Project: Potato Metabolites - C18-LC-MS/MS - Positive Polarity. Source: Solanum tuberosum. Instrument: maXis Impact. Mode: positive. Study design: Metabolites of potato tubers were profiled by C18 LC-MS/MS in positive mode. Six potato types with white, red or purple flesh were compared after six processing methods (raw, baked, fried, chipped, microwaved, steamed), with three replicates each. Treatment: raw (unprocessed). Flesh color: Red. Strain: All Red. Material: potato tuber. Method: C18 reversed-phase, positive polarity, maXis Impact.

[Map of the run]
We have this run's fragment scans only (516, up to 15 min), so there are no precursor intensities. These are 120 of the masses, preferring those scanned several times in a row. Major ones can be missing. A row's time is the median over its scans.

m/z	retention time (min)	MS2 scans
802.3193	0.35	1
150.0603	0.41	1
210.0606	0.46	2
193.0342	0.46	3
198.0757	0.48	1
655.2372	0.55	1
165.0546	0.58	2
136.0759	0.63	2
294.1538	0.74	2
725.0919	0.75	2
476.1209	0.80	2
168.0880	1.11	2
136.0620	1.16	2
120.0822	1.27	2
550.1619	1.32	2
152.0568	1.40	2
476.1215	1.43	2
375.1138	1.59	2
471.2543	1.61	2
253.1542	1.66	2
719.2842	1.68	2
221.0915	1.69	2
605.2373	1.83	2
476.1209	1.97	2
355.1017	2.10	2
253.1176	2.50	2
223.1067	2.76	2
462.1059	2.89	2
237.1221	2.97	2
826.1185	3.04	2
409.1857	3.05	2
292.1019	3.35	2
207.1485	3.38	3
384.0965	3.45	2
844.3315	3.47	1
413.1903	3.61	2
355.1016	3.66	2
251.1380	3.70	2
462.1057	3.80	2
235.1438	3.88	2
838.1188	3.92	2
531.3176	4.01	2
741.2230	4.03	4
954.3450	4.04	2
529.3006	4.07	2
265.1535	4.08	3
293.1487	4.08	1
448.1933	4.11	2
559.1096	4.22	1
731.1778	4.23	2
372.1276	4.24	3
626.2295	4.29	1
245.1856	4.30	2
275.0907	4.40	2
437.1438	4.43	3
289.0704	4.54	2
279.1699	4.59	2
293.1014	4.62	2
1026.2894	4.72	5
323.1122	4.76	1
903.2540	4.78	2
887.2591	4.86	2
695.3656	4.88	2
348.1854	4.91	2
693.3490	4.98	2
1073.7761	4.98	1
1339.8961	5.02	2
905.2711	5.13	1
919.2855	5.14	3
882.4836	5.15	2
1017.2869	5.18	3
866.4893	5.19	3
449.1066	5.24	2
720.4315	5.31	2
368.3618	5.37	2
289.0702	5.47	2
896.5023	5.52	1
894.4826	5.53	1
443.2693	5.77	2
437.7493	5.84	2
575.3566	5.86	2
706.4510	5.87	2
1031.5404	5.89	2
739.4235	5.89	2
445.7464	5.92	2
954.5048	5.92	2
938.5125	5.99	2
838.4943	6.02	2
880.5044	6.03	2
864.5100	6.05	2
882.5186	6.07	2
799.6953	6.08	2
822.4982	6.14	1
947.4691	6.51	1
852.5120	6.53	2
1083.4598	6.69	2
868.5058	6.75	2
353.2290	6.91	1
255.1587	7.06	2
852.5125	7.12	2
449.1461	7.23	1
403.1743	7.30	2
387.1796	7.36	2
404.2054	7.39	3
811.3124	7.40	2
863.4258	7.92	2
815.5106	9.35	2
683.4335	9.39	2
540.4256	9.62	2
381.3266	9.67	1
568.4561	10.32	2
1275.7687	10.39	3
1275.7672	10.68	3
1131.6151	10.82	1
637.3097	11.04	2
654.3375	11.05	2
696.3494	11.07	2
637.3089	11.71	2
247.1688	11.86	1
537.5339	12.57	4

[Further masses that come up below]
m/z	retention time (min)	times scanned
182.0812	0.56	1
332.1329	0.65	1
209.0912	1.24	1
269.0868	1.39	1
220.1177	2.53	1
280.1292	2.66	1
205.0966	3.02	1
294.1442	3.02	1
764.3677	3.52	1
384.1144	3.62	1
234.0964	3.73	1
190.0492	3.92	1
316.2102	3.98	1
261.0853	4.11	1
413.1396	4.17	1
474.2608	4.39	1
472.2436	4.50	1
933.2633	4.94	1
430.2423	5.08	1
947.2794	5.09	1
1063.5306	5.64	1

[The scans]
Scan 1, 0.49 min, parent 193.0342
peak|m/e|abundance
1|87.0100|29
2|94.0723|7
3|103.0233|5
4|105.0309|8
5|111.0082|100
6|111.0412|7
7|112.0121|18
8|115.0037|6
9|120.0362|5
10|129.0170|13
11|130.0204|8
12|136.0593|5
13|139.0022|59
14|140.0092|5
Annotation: Likely Citric acid, O=C(O)CC(O)(CC(=O)O)C(=O)O (C6H8O7, [M+H]+). Class: Carboxylic acids and derivatives. This scan alone may not settle the call.
Candidates for C6H8O7 [M+H]+, with the chance of each: Citric acid, O=C(O)CC(O)(CC(=O)O)C(=O)O 0.81 | other 0.19

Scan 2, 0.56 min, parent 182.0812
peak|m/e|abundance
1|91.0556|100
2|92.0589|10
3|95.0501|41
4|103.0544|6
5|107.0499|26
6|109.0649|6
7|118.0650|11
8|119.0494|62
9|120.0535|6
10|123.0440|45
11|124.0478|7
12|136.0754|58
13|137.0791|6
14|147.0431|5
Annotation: Peaks explained: 136.0754 C8H10NO+, 123.0440 C7H7O2+, 119.0494 C8H7O+. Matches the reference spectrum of Tyrosine. Formula C9H11NO3, ion [M+H]+, structure NC(Cc1ccc(O)cc1)C(=O)O. (Organic acids and derivatives / Carboxylic acids and derivatives)

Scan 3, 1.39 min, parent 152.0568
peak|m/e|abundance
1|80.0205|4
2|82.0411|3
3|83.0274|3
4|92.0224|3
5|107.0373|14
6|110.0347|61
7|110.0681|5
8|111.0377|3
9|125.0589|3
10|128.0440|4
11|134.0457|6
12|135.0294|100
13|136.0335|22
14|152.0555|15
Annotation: The precursor loses H3N (ammonia) to 135.0294, H2O (water) to 134.0457. Putatively guanine (C5H5N5O, [M+H]+): [nH]1cnc2[nH]c(N)nc(=O)c12. Belongs to Imidazopyrimidines.

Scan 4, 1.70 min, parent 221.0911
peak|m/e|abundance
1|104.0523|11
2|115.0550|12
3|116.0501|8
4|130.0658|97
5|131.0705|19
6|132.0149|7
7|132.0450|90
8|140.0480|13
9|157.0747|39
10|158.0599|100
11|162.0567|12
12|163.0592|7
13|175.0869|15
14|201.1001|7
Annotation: Fragments: 158.0599 C10H8NO+, 132.0450 C8H6NO+, 130.0658 C9H8N+. Tentatively Oxindolylalanine, NC(CC1C(=O)Nc2ccccc21)C(=O)O (C11H12N2O3, [M+H]+).
Candidates for C11H12N2O3 [M+H]+, with the chance of each: Oxindolylalanine, NC(CC1C(=O)Nc2ccccc21)C(=O)O 0.52 | 2-amino-3-(3-hydroxyindol-3-yl)propanoic acid, NC(CC1(O)C=Nc2ccccc21)C(=O)O 0.03 | NC1CC2(O)C(O)c3ccccc3N2C1=O (in silico) 0.03 | other 0.42

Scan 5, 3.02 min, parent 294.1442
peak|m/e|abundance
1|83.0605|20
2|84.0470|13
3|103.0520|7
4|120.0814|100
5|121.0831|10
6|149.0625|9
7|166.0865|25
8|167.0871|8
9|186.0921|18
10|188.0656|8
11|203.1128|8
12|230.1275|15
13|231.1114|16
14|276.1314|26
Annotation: Assigned product ions: 166.0865 C9H12NO2+, 120.0814 C8H10N+, 83.0605 C4H7N2+. [M+H]+ of C14H19N3O4; probably Gln-Phe, NC(=O)CCC(N)C(=O)NC(Cc1ccccc1)C(=O)O or a near isomer. Class: Carboxylic acids and derivatives.

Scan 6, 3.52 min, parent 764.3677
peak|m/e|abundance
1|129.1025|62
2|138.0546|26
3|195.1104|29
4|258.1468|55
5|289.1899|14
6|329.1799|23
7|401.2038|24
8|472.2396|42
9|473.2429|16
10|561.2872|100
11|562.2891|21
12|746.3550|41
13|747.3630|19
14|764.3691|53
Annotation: Assigned product ions: 746.3550 C31H52N7O14+, 258.1468 C12H16N7+, 138.0546 C7H8NO2+, 129.1025 C6H13N2O+. [M+H]+ of C31H53N7O15; a weak lead is CC(=O)NC1C(O)OC(CO)C(O)C1OC(C)C(=O)NC(C)C(=O)NC(CCC(=O)NC(CCCCN)C(=O)NC(C)C(=O)NC(C)C(=O)O)C(=O)O or something close to it. Class: Polypeptides.

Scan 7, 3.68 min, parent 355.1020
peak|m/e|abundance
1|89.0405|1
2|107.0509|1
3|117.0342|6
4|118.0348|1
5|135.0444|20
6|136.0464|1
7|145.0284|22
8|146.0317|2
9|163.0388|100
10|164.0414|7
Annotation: Diagnostic: 163.0388 caffeoyl acylium. Chlorogenic Acid, C16H18O9, [M+H]+, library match (level 2). SMILES OC1CC(O)(C(=O)O)CC(OC(=O)C=Cc2ccc(O)c(O)c2)C1O The spectrum does not separate it from Cryptochlorogenic acid (O=C(C=Cc1ccc(O)c(O)c1)OC1C(O)CC(O)(C(=O)O)CC1O). Compound class: Organooxygen compounds.

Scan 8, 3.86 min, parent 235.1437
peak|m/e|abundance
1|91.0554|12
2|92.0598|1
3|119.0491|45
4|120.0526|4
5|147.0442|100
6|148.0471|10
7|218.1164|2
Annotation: Neutral losses: H3N (ammonia) to 218.1164. Diagnostic: 147.0442 coumaroyl acylium. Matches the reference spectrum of Coumaroyl putrescin. Formula C13H18N2O2, ion [M+H]+, structure NCCCCNC(=O)C=Cc1ccc(O)cc1. (Cinnamic acids and derivatives)

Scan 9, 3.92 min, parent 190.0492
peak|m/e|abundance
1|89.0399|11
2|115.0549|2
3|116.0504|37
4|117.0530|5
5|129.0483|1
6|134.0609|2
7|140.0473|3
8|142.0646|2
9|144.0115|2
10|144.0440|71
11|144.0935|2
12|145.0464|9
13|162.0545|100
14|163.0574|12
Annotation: Fragment formulas: 162.0545 C9H8NO2+, 144.0440 C9H6NO+, 116.0504 C8H6N+. Likely Kynurenic acid, O=C(O)c1cc(=O)c2ccccc2[nH]1 (C10H7NO3, [M+H]+). Class: Quinolines and derivatives.
Candidates for C10H7NO3 [M+H]+, with the chance of each: Kynurenic acid, O=C(O)c1cc(=O)c2ccccc2[nH]1 0.78 | 8-hydroxy-2-quinolinecarboxylic acid, O=C(O)c1ccc2cccc(O)c2n1 0.05 | other 0.17

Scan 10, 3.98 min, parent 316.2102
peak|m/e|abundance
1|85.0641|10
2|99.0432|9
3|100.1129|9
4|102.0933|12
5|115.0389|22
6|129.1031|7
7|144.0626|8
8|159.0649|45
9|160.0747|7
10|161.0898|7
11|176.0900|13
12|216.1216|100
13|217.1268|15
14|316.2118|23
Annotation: Assigned product ions: 216.1216 C10H18NO4+, 159.0649 C7H11O4+, 115.0389 C5H7O3+. Tentatively COC(=O)CCC(=O)OCCN1C(C)(C)CC(O)CC1(C)C (C16H29NO5, [M+H]+).
Candidates for C16H29NO5 [M+H]+, with the chance of each: COC(=O)CCC(=O)OCCN1C(C)(C)CC(O)CC1(C)C 0.60 | C=C(CC(=O)OC)OOCCN1C(C)(C)CC(O)CC1(C)C 0.06 | COC(=O)CCC(=O)OCCN1C(C)(C)CCC(O)C1(C)C 0.03 | other 0.31

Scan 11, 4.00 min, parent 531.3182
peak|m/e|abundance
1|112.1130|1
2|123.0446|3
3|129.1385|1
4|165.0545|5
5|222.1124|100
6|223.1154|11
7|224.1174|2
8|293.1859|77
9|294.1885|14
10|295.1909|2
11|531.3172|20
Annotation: Assigned product ions: 293.1859 C16H25N2O3+, 222.1124 C12H16NO3+, 165.0545 C9H9O3+. Likely Kukoamine A, O=C(CCc1ccc(O)c(O)c1)NCCCNCCCCNCCCNC(=O)CCc1ccc(O)c(O)c1 (C28H42N4O6, [M+H]+). Class: Phenols.
Candidates for C28H42N4O6 [M+H]+, with the chance of each: Kukoamine A, O=C(CCc1ccc(O)c(O)c1)NCCCNCCCCNCCCNC(=O)CCc1ccc(O)c(O)c1 0.80 | Kukoamine B, NCCCN(CCCCNCCCNC(=O)CCc1ccc(O)c(O)c1)C(=O)CCc1ccc(O)c(O)c1 0.14 | other 0.06

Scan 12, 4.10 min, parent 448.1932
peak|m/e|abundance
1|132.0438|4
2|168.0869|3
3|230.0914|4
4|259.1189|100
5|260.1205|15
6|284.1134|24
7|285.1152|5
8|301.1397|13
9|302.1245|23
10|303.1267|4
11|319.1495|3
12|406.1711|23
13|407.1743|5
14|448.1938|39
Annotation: Assigned product ions: 406.1711 C18H24N5O6+, 302.1245 C14H16N5O3+, 230.0914 C12H12N3O2+, 132.0438 C8H6NO+. Tentatively NC1=NC2NCC(CNc3ccc(C(=O)NC(CCC(=O)O)C(=O)O)cc3)NC2C(=O)N1 (C19H25N7O6, [M+H]+). Class: Carboxylic acids and derivatives.
Candidates for C19H25N7O6 [M+H]+, with the chance of each: NC1=NC2NCC(CNc3ccc(C(=O)NC(CCC(=O)O)C(=O)O)cc3)NC2C(=O)N1 0.59 | other 0.41

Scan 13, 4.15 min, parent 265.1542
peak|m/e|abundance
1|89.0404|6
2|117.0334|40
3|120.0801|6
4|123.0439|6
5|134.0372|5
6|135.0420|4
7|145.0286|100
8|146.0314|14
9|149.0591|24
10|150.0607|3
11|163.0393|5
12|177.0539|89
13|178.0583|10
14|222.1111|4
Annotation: Formula C14H20N2O3, ion [M+H]+. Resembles Feruloylputrescine (Oc1ccc(C=CC(=O)NCCCCN)cc1OC) but not peak for peak; possibly an isomer. Belongs to Cinnamic acids and derivatives.

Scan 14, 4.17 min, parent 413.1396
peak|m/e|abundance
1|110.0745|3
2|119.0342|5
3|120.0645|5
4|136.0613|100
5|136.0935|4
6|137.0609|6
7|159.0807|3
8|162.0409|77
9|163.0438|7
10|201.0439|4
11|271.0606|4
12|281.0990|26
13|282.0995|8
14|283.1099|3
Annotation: Assigned ions: 162.0409 C6H4N5O+, 120.0645 C4H10NO3+. Tentative: N6-Threonylcarbamoyladenosine (C15H20N6O8, [M+H]+), CC(O)C(NC(=O)Nc1ncnc2c1ncn2C1OC(CO)C(O)C1O)C(=O)O, or a close isomer. Compound class: Nucleosides, nucleotides, and analogues / Purine nucleosides.

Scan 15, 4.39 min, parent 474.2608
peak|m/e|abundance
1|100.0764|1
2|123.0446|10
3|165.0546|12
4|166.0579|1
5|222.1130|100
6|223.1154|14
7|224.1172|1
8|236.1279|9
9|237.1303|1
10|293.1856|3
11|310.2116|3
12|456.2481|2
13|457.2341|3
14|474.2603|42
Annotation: Fragments: 236.1279 C13H18NO3+, 222.1130 C12H16NO3+, 165.0546 C9H9O3+, 123.0446 C7H7O2+. Likely Di-dihydrocaffeoyl spermidine, O=C(CCc1ccc(O)c(O)c1)NCCCCNCCCNC(=O)CCc1ccc(O)c(O)c1 (C25H35N3O6, [M+H]+). Class: Phenols.
Candidates for C25H35N3O6 [M+H]+, with the chance of each: Di-dihydrocaffeoyl spermidine, O=C(CCc1ccc(O)c(O)c1)NCCCCNCCCNC(=O)CCc1ccc(O)c(O)c1 0.81 | NCCCCN(CCCNC(=O)CCc1ccc(O)c(O)c1)C(=O)CCc1ccc(O)c(O)c1 0.06 | NCCCNCCCCN(C(=O)CCc1ccc(O)c(O)c1)C(=O)CCc1ccc(O)c(O)c1 0.03 | NCCCN(CCCCNC(=O)CCc1ccc(O)c(O)c1)C(=O)CCc1ccc(O)c(O)c1 0.03 | other 0.07

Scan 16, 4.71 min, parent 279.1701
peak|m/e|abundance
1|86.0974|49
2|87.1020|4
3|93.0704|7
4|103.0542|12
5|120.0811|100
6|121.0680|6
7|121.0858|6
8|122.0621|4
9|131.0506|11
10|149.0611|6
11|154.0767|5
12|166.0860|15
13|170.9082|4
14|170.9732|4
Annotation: Fragments: 120.0811 C8H10N+, 86.0974 C5H12N+. [M+H]+ of C15H22N2O3; probably H-Ile-Phe, CCC(C)C(N)C(=O)NC(Cc1ccccc1)C(=O)O or a near isomer. Class: Carboxylic acids and derivatives.

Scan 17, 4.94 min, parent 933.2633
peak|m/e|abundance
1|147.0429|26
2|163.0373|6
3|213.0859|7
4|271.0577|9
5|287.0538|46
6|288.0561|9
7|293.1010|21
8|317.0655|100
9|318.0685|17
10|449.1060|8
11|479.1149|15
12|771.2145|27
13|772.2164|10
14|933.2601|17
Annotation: Fragments: 449.1060 C21H21O11+, 317.0655 C16H13O7+, 293.1010 C15H17O6+, 287.0538 C15H11O6+. [M]+ of C43H49O23; probably Petunidin-3-coumaroyl rutinoside-5-glucoside, COc1cc(-c2[o+]c3cc(O)cc(OC4OC(CO)C(O)C(O)C4O)c3cc2OC2OC(COC3OC(C)C(OC(=O)C=Cc4ccc(O)cc4)C(O)C3O)C(O)C(O)C2O)cc(O)c1O or a near isomer. Class: Flavonoids.
Candidates for C43H49O23 [M]+, with the chance of each: Petunidin-3-coumaroyl rutinoside-5-glucoside, COc1cc(-c2[o+]c3cc(O)cc(OC4OC(CO)C(O)C(O)C4O)c3cc2OC2OC(COC3OC(C)C(OC(=O)C=Cc4ccc(O)cc4)C(O)C3O)C(O)C(O)C2O)cc(O)c1O 0.18 | other 0.82

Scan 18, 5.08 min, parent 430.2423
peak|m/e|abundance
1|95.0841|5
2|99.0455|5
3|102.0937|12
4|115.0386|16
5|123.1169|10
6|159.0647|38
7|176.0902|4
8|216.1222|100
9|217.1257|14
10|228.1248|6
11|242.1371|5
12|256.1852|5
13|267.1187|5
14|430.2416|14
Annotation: Peaks explained: 216.1222 C10H18NO4+, 159.0647 C7H11O4+, 115.0386 C5H7O3+. Likely COC(=O)CCC(=O)OCCN1C(C)(C)CC(OC(=O)CCC(=O)OC)CC1(C)C (C21H35NO8, [M+H]+).
Candidates for C21H35NO8 [M+H]+, with the chance of each: COC(=O)CCC(=O)OCCN1C(C)(C)CC(OC(=O)CCC(=O)OC)CC1(C)C 0.76 | other 0.24

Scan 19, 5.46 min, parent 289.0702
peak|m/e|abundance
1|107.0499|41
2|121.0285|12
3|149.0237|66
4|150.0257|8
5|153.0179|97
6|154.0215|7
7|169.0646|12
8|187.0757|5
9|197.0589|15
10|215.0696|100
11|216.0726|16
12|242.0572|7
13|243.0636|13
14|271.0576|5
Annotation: Fragments: 243.0636 C14H11O4+, 215.0696 C13H11O3+, 197.0589 C13H9O2+, 153.0179 C7H5O4+, 149.0237 C8H5O3+, 107.0499 C7H7O+. Dihydrokaempferol, C15H12O6, [M+H]+, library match (level 2). SMILES O=C1c2c(O)cc(O)cc2OC(c2ccc(O)cc2)C1O The spectrum does not separate it from O=C1C(O)c2c(O)cc(O)cc2OC1c1ccc(O)cc1. (Phenylpropanoids and polyketides / Flavonoids)

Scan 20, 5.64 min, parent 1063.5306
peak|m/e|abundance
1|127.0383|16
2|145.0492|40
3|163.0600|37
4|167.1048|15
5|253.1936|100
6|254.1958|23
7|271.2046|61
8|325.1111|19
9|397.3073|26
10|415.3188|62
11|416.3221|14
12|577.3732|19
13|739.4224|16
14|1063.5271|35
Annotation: Assigned product ions: 415.3188 C27H43O3+, 271.2046 C19H27O+, 253.1936 C19H25+. [M+H-H2O]+ of C51H84O24; a weak lead is CC(CCC1(O)OC2CC3C4CC=C5CC(OC6OC(CO)C(OC7OC(CO)C(O)C(O)C7OC7OC(CO)C(O)C(O)C7O)C(O)C6O)CCC5(C)C4CCC3(C)C2C1C)COC1OC(CO)C(O)C(O)C1O or something close to it. Class: Steroids and steroid derivatives.

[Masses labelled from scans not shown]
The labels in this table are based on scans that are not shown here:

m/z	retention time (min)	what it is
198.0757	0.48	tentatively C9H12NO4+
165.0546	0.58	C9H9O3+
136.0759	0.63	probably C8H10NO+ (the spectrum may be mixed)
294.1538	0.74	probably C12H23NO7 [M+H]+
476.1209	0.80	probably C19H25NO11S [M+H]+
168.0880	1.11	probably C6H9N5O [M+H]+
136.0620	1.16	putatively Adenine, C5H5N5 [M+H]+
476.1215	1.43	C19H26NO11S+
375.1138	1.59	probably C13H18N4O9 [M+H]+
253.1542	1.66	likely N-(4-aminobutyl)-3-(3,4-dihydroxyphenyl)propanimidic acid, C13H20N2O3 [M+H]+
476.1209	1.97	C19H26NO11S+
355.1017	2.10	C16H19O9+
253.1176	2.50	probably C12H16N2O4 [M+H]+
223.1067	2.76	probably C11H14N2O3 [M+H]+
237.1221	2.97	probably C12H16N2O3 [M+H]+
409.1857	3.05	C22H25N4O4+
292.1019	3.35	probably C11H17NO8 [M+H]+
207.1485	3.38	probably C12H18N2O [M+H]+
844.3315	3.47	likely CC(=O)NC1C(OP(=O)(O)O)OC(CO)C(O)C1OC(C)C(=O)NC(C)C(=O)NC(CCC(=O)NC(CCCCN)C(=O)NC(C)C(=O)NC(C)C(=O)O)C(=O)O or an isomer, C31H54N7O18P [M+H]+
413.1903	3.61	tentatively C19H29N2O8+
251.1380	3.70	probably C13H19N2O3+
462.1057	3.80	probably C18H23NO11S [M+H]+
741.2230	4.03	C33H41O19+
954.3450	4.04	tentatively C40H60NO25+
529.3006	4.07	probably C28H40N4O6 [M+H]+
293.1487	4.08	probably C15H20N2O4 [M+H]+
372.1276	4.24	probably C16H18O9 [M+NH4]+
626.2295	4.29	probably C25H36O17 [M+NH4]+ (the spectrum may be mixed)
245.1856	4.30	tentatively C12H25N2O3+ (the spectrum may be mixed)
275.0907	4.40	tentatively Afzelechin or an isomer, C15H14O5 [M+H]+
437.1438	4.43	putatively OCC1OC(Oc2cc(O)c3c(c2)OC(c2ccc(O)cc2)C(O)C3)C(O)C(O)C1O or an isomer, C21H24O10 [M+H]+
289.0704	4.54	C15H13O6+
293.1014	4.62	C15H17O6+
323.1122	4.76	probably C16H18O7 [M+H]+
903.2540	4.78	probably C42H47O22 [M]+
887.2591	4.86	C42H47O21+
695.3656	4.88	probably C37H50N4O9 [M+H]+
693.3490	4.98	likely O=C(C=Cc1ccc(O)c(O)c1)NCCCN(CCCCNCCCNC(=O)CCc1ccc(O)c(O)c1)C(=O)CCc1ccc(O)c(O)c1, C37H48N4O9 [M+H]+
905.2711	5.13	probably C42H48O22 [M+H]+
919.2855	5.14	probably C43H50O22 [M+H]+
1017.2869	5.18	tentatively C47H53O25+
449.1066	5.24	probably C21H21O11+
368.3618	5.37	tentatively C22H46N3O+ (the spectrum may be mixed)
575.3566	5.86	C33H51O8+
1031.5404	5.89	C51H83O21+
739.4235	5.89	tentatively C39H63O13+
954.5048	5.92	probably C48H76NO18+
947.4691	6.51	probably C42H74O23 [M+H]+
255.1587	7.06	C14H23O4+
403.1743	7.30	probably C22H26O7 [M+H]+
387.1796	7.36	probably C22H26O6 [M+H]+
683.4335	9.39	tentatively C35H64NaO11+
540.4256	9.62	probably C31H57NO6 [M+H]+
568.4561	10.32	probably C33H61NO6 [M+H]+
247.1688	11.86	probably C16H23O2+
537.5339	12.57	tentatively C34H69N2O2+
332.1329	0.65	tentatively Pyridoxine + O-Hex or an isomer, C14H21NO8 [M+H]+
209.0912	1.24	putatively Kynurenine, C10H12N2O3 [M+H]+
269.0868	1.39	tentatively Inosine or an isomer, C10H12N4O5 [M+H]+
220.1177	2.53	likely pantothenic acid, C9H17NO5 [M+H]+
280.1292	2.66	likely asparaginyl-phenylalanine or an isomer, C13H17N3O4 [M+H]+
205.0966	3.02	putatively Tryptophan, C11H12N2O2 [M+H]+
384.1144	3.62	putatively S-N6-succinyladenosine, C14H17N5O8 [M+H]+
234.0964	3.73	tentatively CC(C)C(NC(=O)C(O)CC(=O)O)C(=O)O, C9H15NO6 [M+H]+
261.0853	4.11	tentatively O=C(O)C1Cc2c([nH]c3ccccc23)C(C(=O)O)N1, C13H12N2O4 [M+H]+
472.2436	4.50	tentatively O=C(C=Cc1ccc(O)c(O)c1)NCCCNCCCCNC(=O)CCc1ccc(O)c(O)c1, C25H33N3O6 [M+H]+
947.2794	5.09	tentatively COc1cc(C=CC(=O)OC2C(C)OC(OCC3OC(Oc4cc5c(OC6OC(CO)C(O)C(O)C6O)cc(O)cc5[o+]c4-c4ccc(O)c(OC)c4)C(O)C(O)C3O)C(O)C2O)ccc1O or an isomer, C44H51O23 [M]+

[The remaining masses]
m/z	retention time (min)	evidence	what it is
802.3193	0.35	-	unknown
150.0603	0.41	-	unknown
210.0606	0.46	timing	probably [M+NH4]+ of the molecule that gives 193.0342 (likely Citric acid)
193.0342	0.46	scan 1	likely Citric acid, C6H8O7 [M+H]+
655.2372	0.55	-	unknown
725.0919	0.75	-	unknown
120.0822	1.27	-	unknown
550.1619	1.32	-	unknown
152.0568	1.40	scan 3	putatively guanine, C5H5N5O [M+H]+
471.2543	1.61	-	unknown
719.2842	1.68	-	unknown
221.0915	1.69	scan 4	tentatively Oxindolylalanine, C11H12N2O3 [M+H]+
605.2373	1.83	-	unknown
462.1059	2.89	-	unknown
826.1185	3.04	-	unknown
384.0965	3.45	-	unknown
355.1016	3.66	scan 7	putatively Chlorogenic Acid or an isomer, C16H18O9 [M+H]+
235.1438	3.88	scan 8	putatively Coumaroyl putrescin, C13H18N2O2 [M+H]+
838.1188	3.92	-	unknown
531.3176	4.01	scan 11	likely Kukoamine A, C28H42N4O6 [M+H]+
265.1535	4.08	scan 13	tentatively Feruloylputrescine or an isomer, C14H20N2O3 [M+H]+
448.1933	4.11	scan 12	tentatively NC1=NC2NCC(CNc3ccc(C(=O)NC(CCC(=O)O)C(=O)O)cc3)NC2C(=O)N1, C19H25N7O6 [M+H]+
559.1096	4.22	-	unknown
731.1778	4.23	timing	probably [2M+Na]+ of the molecule that gives 372.1276 (C16H18O9)
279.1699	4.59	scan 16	likely H-Ile-Phe or an isomer, C15H22N2O3 [M+H]+
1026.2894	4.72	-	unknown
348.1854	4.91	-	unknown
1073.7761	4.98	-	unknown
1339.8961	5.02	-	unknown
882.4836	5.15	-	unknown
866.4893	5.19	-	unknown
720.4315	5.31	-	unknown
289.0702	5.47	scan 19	putatively Dihydrokaempferol or an isomer, C15H12O6 [M+H]+
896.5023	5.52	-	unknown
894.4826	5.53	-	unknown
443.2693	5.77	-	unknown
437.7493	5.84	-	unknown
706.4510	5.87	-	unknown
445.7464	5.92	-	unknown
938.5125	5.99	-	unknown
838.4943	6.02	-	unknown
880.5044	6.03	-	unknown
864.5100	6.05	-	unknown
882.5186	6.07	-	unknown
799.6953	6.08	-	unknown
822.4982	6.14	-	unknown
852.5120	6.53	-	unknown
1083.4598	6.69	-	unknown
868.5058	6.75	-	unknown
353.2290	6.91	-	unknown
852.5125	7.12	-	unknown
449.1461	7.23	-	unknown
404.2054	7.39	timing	probably [M+NH4]+ of the molecule that gives 387.1796 (C22H26O6)
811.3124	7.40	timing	probably [2M+K]+ of the molecule that gives 387.1796 (C22H26O6)
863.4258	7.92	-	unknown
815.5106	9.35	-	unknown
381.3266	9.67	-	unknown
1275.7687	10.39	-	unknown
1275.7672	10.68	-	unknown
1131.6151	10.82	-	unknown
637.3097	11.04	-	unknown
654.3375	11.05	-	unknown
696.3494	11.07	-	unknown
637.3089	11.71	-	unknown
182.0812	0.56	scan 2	putatively Tyrosine, C9H11NO3 [M+H]+
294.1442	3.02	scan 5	likely Gln-Phe or an isomer, C14H19N3O4 [M+H]+
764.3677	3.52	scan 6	tentatively CC(=O)NC1C(O)OC(CO)C(O)C1OC(C)C(=O)NC(C)C(=O)NC(CCC(=O)NC(CCCCN)C(=O)NC(C)C(=O)NC(C)C(=O)O)C(=O)O or an isomer, C31H53N7O15 [M+H]+
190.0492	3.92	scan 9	likely Kynurenic acid, C10H7NO3 [M+H]+
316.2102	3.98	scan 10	tentatively COC(=O)CCC(=O)OCCN1C(C)(C)CC(O)CC1(C)C, C16H29NO5 [M+H]+, usually a lab contaminant
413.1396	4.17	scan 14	tentatively N6-Threonylcarbamoyladenosine or an isomer, C15H20N6O8 [M+H]+
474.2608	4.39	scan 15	likely Di-dihydrocaffeoyl spermidine, C25H35N3O6 [M+H]+
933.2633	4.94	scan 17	likely Petunidin-3-coumaroyl rutinoside-5-glucoside or an isomer, C43H49O23 [M]+
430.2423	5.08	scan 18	likely COC(=O)CCC(=O)OCCN1C(C)(C)CC(OC(=O)CCC(=O)OC)CC1(C)C, C21H35NO8 [M+H]+, usually a lab contaminant
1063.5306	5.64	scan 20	tentatively CC(CCC1(O)OC2CC3C4CC=C5CC(OC6OC(CO)C(OC7OC(CO)C(O)C(O)C7OC7OC(CO)C(O)C(O)C7O)C(O)C6O)CCC5(C)C4CCC3(C)C2C1C)COC1OC(CO)C(O)C(O)C1O or an isomer, C51H84O24 [M+H-H2O]+

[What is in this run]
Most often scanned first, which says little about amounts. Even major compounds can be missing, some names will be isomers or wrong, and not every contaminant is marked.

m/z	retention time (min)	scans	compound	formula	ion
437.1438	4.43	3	putatively OCC1OC(Oc2cc(O)c3c(c2)OC(c2ccc(O)cc2)C(O)C3)C(O)C(O)C1O or an isomer	C21H24O10	[M+H]+
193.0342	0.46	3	likely Citric acid	C6H8O7	[M+H]+
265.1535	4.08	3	tentatively Feruloylputrescine or an isomer	C14H20N2O3	[M+H]+
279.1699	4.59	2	likely H-Ile-Phe or an isomer	C15H22N2O3	[M+H]+
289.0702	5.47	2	putatively Dihydrokaempferol or an isomer	C15H12O6	[M+H]+
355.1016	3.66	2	putatively Chlorogenic Acid or an isomer	C16H18O9	[M+H]+
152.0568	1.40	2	putatively guanine	C5H5N5O	[M+H]+
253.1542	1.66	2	likely N-(4-aminobutyl)-3-(3,4-dihydroxyphenyl)propanimidic acid	C13H20N2O3	[M+H]+
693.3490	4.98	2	likely O=C(C=Cc1ccc(O)c(O)c1)NCCCN(CCCCNCCCNC(=O)CCc1ccc(O)c(O)c1)C(=O)CCc1ccc(O)c(O)c1	C37H48N4O9	[M+H]+
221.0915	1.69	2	tentatively Oxindolylalanine	C11H12N2O3	[M+H]+
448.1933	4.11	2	tentatively NC1=NC2NCC(CNc3ccc(C(=O)NC(CCC(=O)O)C(=O)O)cc3)NC2C(=O)N1	C19H25N7O6	[M+H]+
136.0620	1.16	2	putatively Adenine	C5H5N5	[M+H]+
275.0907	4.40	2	tentatively Afzelechin or an isomer	C15H14O5	[M+H]+
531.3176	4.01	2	likely Kukoamine A	C28H42N4O6	[M+H]+
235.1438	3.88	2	putatively Coumaroyl putrescin	C13H18N2O2	[M+H]+
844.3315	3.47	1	likely CC(=O)NC1C(OP(=O)(O)O)OC(CO)C(O)C1OC(C)C(=O)NC(C)C(=O)NC(CCC(=O)NC(CCCCN)C(=O)NC(C)C(=O)NC(C)C(=O)O)C(=O)O or an isomer	C31H54N7O18P	[M+H]+
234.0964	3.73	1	tentatively CC(C)C(NC(=O)C(O)CC(=O)O)C(=O)O	C9H15NO6	[M+H]+
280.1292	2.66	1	likely asparaginyl-phenylalanine or an isomer	C13H17N3O4	[M+H]+
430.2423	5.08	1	likely COC(=O)CCC(=O)OCCN1C(C)(C)CC(OC(=O)CCC(=O)OC)CC1(C)C, usually a lab contaminant	C21H35NO8	[M+H]+
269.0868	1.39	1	tentatively Inosine or an isomer	C10H12N4O5	[M+H]+
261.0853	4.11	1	tentatively O=C(O)C1Cc2c([nH]c3ccccc23)C(C(=O)O)N1	C13H12N2O4	[M+H]+
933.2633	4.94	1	likely Petunidin-3-coumaroyl rutinoside-5-glucoside or an isomer	C43H49O23	[M]+
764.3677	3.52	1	tentatively CC(=O)NC1C(O)OC(CO)C(O)C1OC(C)C(=O)NC(C)C(=O)NC(CCC(=O)NC(CCCCN)C(=O)NC(C)C(=O)NC(C)C(=O)O)C(=O)O or an isomer	C31H53N7O15	[M+H]+
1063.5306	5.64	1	tentatively CC(CCC1(O)OC2CC3C4CC=C5CC(OC6OC(CO)C(OC7OC(CO)C(O)C(O)C7OC7OC(CO)C(O)C(O)C7O)C(O)C6O)CCC5(C)C4CCC3(C)C2C1C)COC1OC(CO)C(O)C(O)C1O or an isomer	C51H84O24	[M+H-H2O]+
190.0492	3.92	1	likely Kynurenic acid	C10H7NO3	[M+H]+
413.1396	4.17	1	tentatively N6-Threonylcarbamoyladenosine or an isomer	C15H20N6O8	[M+H]+
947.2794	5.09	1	tentatively COc1cc(C=CC(=O)OC2C(C)OC(OCC3OC(Oc4cc5c(OC6OC(CO)C(O)C(O)C6O)cc(O)cc5[o+]c4-c4ccc(O)c(OC)c4)C(O)C(O)C3O)C(O)C2O)ccc1O or an isomer	C44H51O23	[M]+
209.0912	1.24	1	putatively Kynurenine	C10H12N2O3	[M+H]+
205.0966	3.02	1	putatively Tryptophan	C11H12N2O2	[M+H]+
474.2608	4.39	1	likely Di-dihydrocaffeoyl spermidine	C25H35N3O6	[M+H]+
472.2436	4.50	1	tentatively O=C(C=Cc1ccc(O)c(O)c1)NCCCNCCCCNC(=O)CCc1ccc(O)c(O)c1	C25H33N3O6	[M+H]+
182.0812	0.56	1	putatively Tyrosine	C9H11NO3	[M+H]+
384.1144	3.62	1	putatively S-N6-succinyladenosine	C14H17N5O8	[M+H]+
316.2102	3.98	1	tentatively COC(=O)CCC(=O)OCCN1C(C)(C)CC(O)CC1(C)C, usually a lab contaminant	C16H29NO5	[M+H]+
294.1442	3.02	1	likely Gln-Phe or an isomer	C14H19N3O4	[M+H]+
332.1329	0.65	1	tentatively Pyridoxine + O-Hex or an isomer	C14H21NO8	[M+H]+
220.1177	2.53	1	likely pantothenic acid	C9H17NO5	[M+H]+